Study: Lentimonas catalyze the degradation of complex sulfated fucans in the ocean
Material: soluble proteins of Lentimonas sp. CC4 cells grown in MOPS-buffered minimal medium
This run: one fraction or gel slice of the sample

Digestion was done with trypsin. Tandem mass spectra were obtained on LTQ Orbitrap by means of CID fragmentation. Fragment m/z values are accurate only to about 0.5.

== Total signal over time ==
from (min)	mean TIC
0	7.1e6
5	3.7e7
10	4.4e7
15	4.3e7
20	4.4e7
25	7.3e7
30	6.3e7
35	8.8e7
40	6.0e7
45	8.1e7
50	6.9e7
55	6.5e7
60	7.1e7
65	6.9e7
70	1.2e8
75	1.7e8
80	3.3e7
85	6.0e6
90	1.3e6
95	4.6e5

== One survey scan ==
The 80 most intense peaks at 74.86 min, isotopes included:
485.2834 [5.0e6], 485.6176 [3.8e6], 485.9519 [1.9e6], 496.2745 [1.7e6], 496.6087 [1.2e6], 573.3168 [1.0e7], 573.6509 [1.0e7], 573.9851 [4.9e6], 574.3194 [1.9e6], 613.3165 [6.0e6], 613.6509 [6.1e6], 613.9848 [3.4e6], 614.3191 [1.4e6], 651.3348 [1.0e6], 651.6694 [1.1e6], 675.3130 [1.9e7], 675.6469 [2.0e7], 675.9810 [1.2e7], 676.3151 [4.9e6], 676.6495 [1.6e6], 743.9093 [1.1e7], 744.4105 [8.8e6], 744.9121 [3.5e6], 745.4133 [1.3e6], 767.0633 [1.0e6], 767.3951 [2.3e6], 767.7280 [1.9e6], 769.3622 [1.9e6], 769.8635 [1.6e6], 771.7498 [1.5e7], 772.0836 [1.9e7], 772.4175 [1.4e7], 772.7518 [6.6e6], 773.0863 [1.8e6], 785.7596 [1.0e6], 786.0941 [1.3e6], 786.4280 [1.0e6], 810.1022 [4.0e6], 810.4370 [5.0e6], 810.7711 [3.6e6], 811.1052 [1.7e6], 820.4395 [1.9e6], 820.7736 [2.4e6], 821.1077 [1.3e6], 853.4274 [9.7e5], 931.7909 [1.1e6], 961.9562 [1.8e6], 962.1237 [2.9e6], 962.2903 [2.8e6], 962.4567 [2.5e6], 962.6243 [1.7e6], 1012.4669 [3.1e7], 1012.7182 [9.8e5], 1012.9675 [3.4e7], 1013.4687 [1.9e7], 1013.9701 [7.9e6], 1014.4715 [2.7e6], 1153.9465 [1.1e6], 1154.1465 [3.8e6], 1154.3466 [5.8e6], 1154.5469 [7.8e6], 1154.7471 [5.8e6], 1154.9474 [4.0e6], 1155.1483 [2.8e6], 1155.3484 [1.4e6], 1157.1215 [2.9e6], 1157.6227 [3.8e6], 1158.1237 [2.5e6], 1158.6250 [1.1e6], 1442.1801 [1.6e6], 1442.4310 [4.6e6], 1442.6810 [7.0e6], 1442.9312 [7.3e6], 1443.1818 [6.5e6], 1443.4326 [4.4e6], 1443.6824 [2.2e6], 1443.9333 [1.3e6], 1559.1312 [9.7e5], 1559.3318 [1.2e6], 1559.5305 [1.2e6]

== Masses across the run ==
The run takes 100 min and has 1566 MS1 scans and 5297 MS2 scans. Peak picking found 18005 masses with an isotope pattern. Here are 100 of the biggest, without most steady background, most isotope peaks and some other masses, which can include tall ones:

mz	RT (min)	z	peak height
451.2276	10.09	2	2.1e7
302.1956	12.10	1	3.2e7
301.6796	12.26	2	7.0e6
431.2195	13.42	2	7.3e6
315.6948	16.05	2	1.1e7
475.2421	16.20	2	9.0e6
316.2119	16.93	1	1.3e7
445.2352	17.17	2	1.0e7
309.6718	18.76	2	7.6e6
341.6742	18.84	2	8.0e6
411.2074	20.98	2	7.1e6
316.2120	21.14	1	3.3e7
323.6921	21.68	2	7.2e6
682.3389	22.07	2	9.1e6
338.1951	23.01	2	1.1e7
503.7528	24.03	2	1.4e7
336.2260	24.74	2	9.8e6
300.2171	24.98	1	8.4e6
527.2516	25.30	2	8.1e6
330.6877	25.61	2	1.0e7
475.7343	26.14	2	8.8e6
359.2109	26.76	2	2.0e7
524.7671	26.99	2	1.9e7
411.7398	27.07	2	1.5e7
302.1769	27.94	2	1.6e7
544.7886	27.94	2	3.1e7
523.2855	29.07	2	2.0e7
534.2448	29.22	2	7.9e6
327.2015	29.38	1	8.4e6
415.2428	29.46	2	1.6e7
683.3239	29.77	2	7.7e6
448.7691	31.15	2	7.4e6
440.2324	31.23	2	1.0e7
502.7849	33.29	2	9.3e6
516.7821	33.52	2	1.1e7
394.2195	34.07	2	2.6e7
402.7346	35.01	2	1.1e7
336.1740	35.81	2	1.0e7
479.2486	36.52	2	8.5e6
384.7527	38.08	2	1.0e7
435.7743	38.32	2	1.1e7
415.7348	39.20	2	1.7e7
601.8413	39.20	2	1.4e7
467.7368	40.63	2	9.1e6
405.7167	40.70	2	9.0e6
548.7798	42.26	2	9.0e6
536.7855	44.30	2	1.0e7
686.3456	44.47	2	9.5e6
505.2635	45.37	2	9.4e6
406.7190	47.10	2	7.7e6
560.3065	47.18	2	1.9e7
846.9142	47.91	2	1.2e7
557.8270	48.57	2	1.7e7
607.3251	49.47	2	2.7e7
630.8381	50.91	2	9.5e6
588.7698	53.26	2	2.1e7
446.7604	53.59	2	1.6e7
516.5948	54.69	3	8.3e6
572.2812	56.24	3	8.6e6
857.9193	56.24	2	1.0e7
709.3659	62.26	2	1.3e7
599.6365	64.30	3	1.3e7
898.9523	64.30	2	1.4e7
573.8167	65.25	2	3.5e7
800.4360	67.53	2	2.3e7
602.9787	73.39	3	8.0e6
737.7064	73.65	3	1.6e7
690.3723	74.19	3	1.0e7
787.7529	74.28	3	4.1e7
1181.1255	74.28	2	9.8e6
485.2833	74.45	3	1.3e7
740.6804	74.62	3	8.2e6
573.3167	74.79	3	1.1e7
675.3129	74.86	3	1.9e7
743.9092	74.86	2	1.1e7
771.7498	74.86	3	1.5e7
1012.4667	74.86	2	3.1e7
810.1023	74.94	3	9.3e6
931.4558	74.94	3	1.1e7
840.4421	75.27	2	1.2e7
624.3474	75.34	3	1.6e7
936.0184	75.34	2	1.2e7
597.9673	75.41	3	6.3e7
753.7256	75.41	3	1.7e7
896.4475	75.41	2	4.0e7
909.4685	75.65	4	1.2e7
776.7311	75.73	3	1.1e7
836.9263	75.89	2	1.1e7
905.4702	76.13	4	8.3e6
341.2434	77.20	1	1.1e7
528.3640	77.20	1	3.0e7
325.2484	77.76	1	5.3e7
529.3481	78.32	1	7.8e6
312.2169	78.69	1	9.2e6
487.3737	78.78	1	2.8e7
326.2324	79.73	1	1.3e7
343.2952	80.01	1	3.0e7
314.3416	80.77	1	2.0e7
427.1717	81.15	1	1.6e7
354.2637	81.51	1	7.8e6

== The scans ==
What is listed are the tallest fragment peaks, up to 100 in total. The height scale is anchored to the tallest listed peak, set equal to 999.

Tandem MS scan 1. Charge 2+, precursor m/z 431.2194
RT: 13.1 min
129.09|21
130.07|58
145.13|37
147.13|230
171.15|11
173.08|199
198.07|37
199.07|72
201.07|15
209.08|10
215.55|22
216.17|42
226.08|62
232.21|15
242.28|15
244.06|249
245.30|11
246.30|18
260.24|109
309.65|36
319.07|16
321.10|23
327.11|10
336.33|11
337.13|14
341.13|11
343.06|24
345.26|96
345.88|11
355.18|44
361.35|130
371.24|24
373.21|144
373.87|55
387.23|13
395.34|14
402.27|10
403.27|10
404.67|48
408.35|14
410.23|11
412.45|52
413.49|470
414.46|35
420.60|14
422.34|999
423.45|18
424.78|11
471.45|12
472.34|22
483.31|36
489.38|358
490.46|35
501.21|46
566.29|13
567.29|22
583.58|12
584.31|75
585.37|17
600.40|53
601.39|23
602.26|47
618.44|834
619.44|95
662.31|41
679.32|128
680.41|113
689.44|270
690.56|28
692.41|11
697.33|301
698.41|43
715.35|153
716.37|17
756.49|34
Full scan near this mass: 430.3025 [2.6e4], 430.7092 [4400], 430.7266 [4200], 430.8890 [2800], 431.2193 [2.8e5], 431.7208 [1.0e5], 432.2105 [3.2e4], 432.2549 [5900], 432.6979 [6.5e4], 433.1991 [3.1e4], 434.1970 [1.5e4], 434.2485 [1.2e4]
Assignment: DGAEQTIK
P(correct): 99%
Marked peaks:
mz,ion
147.13,y1
260.24,y2
361.35,y3
489.38,y4
618.44,y5
689.44,y6
345.26,y6^2+
373.87,y7^2+
173.08,b2
244.06,b3
373.21,b4
501.21,b5
602.26,b6
715.35,b7
129.09,y1-H2O
130.07,y1-NH3
472.34,y4-NH3
600.40,y5-H2O
226.08,b3-H2O
355.18,b4-H2O
483.31,b5-H2O
584.31,b6-H2O
697.33,b7-H2O
145.13,a2
216.17,a3
422.34,precursor-H2O^2+
490.46,y4 isotope
585.37,b6-H2O isotope
619.44,y5 isotope
690.56,y6 isotope
716.37,b7 isotope

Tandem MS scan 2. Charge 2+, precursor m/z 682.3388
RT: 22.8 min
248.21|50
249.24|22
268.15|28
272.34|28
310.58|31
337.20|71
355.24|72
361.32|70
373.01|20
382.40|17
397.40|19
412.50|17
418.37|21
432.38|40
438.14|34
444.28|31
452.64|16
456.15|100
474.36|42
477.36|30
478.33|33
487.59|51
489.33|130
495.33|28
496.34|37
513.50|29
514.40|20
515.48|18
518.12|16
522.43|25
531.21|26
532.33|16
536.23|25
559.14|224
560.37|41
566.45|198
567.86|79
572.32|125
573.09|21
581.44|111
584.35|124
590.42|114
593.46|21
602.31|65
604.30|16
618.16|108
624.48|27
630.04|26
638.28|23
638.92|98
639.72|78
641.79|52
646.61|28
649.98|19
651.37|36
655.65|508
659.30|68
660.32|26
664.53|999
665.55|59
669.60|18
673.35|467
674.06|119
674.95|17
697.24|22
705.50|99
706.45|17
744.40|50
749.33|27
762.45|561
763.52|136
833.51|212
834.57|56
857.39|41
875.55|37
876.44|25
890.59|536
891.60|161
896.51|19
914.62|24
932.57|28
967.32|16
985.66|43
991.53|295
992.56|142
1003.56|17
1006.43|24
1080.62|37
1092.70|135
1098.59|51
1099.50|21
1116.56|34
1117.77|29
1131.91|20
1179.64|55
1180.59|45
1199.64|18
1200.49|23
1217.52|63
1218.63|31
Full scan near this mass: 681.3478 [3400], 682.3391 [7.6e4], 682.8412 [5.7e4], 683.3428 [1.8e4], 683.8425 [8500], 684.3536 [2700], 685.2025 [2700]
Assignment: SPSTTGAGSEGALTK
P(correct): 99%
Marked peaks:
mz,ion
248.21,y2
361.32,y3
432.38,y4
489.33,y5
618.16,y6
705.50,y7
762.45,y8
833.51,y9
890.59,y10
991.53,y11
1092.70,y12
1179.64,y13
590.42,y13^2+
638.92,y14^2+
272.34,b3
474.36,b5
531.21,b6
602.31,b7
659.30,b8
875.55,b10
932.57,b11
1116.56,b13
1217.52,b14
744.40,y8-H2O
581.44,y13-H2O^2+
355.24,b4-H2O
456.15,b5-H2O
584.35,b7-H2O
857.39,b10-H2O
1098.59,b13-H2O
673.35,precursor-H2O^2+
660.32,b8 isotope
706.45,y7 isotope
763.52,y8 isotope
834.57,y9 isotope
876.44,b10 isotope
891.60,y10 isotope
992.56,y11 isotope
1099.50,b13-H2O isotope
1180.59,y13 isotope
1218.63,b14 isotope

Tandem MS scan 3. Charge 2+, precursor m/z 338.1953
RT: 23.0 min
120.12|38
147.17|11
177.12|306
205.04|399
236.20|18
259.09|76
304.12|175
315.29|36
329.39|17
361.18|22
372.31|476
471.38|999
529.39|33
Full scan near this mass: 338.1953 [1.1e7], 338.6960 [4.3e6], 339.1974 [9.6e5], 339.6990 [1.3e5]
Assignment: GFVGPAK
P(correct): 98%
Marked peaks:
mz,ion
147.17,y1
315.29,y3
372.31,y4
471.38,y5
205.04,b2
304.12,b3
361.18,b4
529.39,b6
177.12,a2
120.12,immonium F

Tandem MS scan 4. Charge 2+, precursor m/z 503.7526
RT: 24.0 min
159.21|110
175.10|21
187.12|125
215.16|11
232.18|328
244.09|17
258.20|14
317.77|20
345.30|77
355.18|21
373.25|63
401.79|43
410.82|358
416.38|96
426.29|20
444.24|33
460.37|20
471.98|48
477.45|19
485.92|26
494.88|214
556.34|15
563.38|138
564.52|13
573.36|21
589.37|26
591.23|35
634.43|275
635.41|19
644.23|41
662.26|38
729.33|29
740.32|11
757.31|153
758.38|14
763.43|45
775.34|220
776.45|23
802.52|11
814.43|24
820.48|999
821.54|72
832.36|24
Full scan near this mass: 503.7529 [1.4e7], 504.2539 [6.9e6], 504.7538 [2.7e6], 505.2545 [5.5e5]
Assignment: SVGEAM[Oxidation]AIGR
P(correct): 99%
Marked peaks:
mz,ion
175.10,y1
232.18,y2
345.30,y3
416.38,y4
563.38,y5
634.43,y6
763.43,y7
820.48,y8
410.82,y8^2+
187.12,b2
373.25,b4
444.24,b5
591.23,b6
662.26,b7
775.34,b8
832.36,b9
401.79,y8-H2O^2+
355.18,b4-H2O
426.29,b5-H2O
573.36,b6-H2O
644.23,b7-H2O
757.31,b8-H2O
814.43,b9-H2O
159.21,a2
494.88,precursor-H2O^2+
564.52,y5 isotope
635.41,y6 isotope
758.38,b8-H2O isotope
776.45,b8 isotope
821.54,y8 isotope

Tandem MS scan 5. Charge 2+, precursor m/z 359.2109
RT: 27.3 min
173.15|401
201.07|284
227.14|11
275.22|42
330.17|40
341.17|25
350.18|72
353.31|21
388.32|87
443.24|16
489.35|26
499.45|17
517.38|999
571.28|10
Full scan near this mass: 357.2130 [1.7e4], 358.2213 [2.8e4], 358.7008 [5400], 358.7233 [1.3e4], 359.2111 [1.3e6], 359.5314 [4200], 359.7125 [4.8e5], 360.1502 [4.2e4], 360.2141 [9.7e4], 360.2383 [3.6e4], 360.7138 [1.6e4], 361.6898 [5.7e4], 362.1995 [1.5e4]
Assignment: SLEIGAK
P(correct): 98%
Marked peaks:
mz,ion
275.22,y3
388.32,y4
517.38,y5
201.07,b2
330.17,b3
443.24,b4
571.28,b6
173.15,a2
350.18,precursor-H2O^2+

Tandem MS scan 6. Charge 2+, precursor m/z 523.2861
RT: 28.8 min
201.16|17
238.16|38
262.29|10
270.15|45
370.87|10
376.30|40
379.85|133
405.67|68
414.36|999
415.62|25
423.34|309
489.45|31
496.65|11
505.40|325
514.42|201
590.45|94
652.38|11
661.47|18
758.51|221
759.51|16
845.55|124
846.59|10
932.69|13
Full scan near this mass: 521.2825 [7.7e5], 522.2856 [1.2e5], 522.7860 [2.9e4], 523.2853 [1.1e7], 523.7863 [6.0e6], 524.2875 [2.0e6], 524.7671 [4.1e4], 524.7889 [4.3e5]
Assignment: LSSPATLNSR
P(correct): 99%
Marked peaks:
mz,ion
262.29,y2
376.30,y3
489.45,y4
590.45,y5
758.51,y7
379.85,y7^2+
845.55,y8
423.34,y8^2+
414.36,y8-H2O^2+
270.15,b3-H2O
514.42,precursor-H2O^2+
759.51,y7 isotope
846.59,y8 isotope

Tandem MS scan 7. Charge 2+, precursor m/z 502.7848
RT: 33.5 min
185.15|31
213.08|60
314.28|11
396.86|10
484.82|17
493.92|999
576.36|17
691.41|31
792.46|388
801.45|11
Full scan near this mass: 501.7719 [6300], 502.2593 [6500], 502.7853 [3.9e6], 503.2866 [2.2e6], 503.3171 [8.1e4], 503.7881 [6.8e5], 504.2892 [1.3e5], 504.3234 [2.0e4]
Assignment: VLTDASTLGK
P(correct): 90%
Marked peaks:
mz,ion
576.36,y6
691.41,y7
792.46,y8
213.08,b2
314.28,b3
801.45,b8
185.15,a2
493.92,precursor-H2O^2+

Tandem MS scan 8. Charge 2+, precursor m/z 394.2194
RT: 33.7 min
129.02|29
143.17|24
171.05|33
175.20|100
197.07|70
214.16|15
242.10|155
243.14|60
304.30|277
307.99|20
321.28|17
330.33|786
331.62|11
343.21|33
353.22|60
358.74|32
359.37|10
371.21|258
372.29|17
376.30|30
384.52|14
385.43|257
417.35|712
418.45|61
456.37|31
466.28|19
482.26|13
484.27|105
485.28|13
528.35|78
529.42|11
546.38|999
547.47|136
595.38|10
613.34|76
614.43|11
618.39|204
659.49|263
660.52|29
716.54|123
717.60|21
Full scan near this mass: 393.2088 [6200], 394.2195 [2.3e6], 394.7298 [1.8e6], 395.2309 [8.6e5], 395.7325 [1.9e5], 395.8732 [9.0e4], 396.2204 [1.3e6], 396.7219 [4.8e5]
Assignment: AGIELER
P(correct): 50%
Close rivals: AGLELER - 50%
Marked peaks under the best match:
mz,ion
175.20,y1
304.30,y2
417.35,y3
546.38,y4
659.49,y5
330.33,y5^2+
716.54,y6
358.74,y6^2+
129.02,b2
242.10,b3
371.21,b4
484.27,b5
613.34,b6
528.35,y4-H2O
353.22,b4-H2O
343.21,a4
456.37,a5
385.43,precursor-H2O^2+
372.29,b4 isotope
418.45,y3 isotope
485.28,b5 isotope
547.47,y4 isotope
614.43,b6 isotope
660.52,y5 isotope
717.60,y6 isotope

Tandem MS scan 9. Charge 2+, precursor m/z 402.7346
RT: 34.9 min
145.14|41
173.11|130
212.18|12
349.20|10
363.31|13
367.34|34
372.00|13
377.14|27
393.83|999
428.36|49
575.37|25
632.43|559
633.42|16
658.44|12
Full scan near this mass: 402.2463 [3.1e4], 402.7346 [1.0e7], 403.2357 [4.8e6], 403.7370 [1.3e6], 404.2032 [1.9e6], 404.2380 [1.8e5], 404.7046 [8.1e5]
Assignment: ATGFPIAK
P(correct): 99%
Marked peaks:
mz,ion
428.36,y4
575.37,y5
632.43,y6
367.34,y7^2+
173.11,b2
377.14,b4
658.44,b7
212.18,b3-H2O
145.14,a2
393.83,precursor-H2O^2+
633.42,y6 isotope

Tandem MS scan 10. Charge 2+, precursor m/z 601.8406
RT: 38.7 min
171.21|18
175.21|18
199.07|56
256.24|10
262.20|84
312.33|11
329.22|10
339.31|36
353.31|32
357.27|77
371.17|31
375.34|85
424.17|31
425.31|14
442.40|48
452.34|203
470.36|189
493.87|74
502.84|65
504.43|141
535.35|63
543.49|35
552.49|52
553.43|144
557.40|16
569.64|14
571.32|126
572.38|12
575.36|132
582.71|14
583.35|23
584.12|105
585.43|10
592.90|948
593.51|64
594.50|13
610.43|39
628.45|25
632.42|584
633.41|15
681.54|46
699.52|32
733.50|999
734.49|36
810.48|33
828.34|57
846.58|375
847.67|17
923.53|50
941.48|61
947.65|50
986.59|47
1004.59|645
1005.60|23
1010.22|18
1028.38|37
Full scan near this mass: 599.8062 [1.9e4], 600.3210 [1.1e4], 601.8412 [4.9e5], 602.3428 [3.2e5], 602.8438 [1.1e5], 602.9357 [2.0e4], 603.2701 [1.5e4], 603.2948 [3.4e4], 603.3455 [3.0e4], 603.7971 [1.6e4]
Assignment: VVGTITGAEISR
P(correct): 99%
Marked peaks:
mz,ion
175.21,y1
262.20,y2
375.34,y3
504.43,y4
575.36,y5
632.42,y6
733.50,y7
846.58,y8
947.65,y9
1004.59,y10
502.84,y10^2+
552.49,y11^2+
199.07,b2
470.36,b5
571.32,b6
628.45,b7
699.52,b8
941.48,b10
986.59,y10-H2O
339.31,b4-H2O
452.34,b5-H2O
553.43,b6-H2O
610.43,b7-H2O
681.54,b8-H2O
810.48,b9-H2O
923.53,b10-H2O
442.40,a5
592.90,precursor-H2O^2+
572.38,b6 isotope
633.41,y6 isotope
734.49,y7 isotope
847.67,y8 isotope
1005.60,y10 isotope

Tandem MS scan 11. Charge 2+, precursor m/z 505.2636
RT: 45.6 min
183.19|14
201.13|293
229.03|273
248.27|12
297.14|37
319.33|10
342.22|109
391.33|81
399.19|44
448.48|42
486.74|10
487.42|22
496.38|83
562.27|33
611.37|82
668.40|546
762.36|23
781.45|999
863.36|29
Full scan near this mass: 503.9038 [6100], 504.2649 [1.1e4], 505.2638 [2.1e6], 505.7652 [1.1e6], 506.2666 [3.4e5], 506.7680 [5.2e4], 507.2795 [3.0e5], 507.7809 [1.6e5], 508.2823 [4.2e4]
Assignment: DILGYEATK
P(correct): 99%
Marked peaks:
mz,ion
248.27,y2
319.33,y3
611.37,y5
668.40,y6
781.45,y7
391.33,y7^2+
229.03,b2
342.22,b3
399.19,b4
562.27,b5
762.36,b7
863.36,b8
297.14,y5-H2O^2+
201.13,a2
496.38,precursor-H2O^2+

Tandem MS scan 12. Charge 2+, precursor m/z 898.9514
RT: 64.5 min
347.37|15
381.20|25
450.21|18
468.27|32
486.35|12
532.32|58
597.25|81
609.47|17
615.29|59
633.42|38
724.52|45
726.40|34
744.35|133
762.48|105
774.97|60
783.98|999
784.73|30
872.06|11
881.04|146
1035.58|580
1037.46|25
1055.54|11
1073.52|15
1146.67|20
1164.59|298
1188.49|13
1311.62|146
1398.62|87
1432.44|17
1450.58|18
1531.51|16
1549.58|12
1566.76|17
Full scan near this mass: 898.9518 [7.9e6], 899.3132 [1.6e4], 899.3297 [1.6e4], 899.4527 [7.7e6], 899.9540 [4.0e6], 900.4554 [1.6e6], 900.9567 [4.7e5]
Assignment: ETPASFEPTIDYVVTK
P(correct): 99%
Marked peaks:
mz,ion
724.52,y6
1035.58,y9
1164.59,y10
1311.62,y11
1398.62,y12
783.98,y14^2+
633.42,b6
762.48,b7
1073.52,b10
1188.49,b11
1450.58,b13
1146.67,y10-H2O
726.40,y13-H2O^2+
774.97,y14-H2O^2+
381.20,b4-H2O
468.27,b5-H2O
615.29,b6-H2O
744.35,b7-H2O
1055.54,b10-H2O

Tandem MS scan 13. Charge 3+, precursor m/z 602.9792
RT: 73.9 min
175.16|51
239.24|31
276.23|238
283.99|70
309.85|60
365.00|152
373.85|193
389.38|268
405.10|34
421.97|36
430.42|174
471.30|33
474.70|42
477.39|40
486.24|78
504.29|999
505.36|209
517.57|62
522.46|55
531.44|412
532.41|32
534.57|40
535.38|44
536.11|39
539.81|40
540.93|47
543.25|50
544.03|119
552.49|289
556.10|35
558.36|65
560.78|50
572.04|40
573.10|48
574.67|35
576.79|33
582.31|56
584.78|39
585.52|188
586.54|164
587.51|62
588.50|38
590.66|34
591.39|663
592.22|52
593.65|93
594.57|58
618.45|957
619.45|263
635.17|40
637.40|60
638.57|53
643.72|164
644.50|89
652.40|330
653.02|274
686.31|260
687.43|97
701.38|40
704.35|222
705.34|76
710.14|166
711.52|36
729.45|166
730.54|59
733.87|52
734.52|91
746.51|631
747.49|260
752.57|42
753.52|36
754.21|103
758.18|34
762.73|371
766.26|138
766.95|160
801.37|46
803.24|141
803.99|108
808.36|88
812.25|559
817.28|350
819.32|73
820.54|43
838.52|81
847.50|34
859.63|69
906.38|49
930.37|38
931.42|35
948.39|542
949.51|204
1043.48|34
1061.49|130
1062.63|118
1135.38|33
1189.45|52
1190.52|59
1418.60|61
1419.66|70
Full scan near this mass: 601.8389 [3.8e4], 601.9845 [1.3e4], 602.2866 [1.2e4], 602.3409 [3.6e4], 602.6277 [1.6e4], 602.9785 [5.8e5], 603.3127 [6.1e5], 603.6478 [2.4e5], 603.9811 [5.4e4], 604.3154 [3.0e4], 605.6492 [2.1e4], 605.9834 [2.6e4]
Assignment: LAVGYSLDELQNDITR
P(correct): 99%
Marked peaks:
mz,ion
175.16,y1
276.23,y2
389.38,y3
618.45,y5
746.51,y6
373.85,y6^2+
859.63,y7
430.42,y7^2+
552.49,y9^2+
733.87,y12^2+
762.73,y13^2+
812.25,y14^2+
847.50,y15^2+
591.39,b6
704.35,b7
948.39,b9
1061.49,b10
531.44,b10^2+
1418.60,b13
710.14,b13^2+
766.26,b14^2+
817.28,b15^2+
729.45,y6-NH3
838.52,y15-H2O^2+
686.31,b7-H2O
504.29,y4 or b5
652.40,y11^2+ or b12^2+
592.22,b6 isotope
619.45,y5 isotope
687.43,b7-H2O isotope
705.34,b7 isotope
730.54,y6-NH3 isotope
747.49,y6 isotope
949.51,b9 isotope

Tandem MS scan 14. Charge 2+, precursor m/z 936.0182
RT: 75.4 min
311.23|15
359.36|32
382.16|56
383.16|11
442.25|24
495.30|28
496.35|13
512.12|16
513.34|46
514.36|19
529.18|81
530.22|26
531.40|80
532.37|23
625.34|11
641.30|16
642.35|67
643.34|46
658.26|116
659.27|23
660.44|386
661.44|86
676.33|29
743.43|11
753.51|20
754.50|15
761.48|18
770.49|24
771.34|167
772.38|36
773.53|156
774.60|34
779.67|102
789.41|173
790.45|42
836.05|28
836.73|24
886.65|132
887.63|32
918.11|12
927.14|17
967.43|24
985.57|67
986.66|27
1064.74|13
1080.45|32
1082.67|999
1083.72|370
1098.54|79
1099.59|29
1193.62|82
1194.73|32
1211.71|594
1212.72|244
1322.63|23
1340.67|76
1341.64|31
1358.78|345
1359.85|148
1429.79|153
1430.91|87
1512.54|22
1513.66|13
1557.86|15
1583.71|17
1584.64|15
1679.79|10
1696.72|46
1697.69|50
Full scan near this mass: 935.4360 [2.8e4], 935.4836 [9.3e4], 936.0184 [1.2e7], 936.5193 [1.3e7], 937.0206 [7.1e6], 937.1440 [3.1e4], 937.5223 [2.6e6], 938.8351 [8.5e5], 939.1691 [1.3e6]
Assignment: LSIQAFEPVLIEGDAIR
P(correct): 99%
Marked peaks:
mz,ion
359.36,y3
531.40,y5
773.53,y7
1082.67,y10
1211.71,y11
1358.78,y12
1429.79,y13
779.67,y14^2+
836.05,y15^2+
442.25,b4
789.41,b7
1098.54,b10
770.49,y14-H2O^2+
495.30,b5-H2O
771.34,b7-H2O
1322.63,b12-H2O
660.44,b6 or y6
886.65,y8 or b8
1193.62,y11-H2O or b11-H2O
532.37,y5 isotope
774.60,y7 isotope
790.45,b7 isotope
1083.72,y10 isotope
1099.59,b10 isotope
1212.72,y11 isotope
1359.85,y12 isotope
1430.91,y13 isotope

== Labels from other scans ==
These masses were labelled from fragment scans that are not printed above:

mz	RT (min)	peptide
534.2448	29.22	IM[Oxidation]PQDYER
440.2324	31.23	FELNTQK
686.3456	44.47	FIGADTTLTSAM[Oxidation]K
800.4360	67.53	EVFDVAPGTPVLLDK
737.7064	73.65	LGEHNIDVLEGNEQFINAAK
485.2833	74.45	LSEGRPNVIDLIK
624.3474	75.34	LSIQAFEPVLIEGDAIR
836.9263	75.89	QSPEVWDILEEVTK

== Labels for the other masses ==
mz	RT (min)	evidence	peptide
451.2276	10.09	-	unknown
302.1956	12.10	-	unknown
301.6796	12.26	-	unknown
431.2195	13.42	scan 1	DGAEQTIK
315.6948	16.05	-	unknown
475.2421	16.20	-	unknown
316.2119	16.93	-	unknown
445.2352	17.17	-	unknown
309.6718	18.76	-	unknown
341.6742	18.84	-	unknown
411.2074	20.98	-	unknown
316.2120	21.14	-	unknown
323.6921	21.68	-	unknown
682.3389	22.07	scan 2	SPSTTGAGSEGALTK
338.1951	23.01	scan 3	GFVGPAK
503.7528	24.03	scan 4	SVGEAM[Oxidation]AIGR
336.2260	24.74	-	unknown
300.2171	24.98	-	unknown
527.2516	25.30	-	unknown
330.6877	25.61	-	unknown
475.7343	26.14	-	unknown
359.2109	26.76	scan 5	SLEIGAK
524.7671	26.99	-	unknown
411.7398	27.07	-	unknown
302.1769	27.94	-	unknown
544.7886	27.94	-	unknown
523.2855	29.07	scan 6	LSSPATLNSR
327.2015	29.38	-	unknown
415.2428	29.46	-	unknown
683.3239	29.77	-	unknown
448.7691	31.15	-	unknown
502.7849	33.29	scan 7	VLTDASTLGK
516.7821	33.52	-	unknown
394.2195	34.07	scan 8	AGIELER (I or L uncertain)
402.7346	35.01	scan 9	ATGFPIAK
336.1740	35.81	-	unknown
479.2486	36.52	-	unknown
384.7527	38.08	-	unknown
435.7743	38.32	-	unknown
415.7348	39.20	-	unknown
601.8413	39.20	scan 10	VVGTITGAEISR
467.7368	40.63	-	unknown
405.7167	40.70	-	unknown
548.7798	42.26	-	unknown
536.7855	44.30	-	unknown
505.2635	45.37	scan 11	DILGYEATK
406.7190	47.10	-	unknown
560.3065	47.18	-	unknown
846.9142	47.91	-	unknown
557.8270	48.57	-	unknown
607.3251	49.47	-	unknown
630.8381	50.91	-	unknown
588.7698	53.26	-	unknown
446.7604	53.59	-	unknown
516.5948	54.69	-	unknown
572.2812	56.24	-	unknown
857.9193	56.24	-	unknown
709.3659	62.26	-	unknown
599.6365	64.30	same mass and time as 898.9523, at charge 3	ETPASFEPTIDYVVTK
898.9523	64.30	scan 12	ETPASFEPTIDYVVTK
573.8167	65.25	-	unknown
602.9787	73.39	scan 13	LAVGYSLDELQNDITR
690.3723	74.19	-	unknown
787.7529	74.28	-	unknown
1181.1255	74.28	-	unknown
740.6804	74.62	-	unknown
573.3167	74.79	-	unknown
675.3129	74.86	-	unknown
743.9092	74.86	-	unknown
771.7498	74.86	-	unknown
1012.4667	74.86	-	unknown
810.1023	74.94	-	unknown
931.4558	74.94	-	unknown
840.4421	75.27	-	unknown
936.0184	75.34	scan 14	LSIQAFEPVLIEGDAIR
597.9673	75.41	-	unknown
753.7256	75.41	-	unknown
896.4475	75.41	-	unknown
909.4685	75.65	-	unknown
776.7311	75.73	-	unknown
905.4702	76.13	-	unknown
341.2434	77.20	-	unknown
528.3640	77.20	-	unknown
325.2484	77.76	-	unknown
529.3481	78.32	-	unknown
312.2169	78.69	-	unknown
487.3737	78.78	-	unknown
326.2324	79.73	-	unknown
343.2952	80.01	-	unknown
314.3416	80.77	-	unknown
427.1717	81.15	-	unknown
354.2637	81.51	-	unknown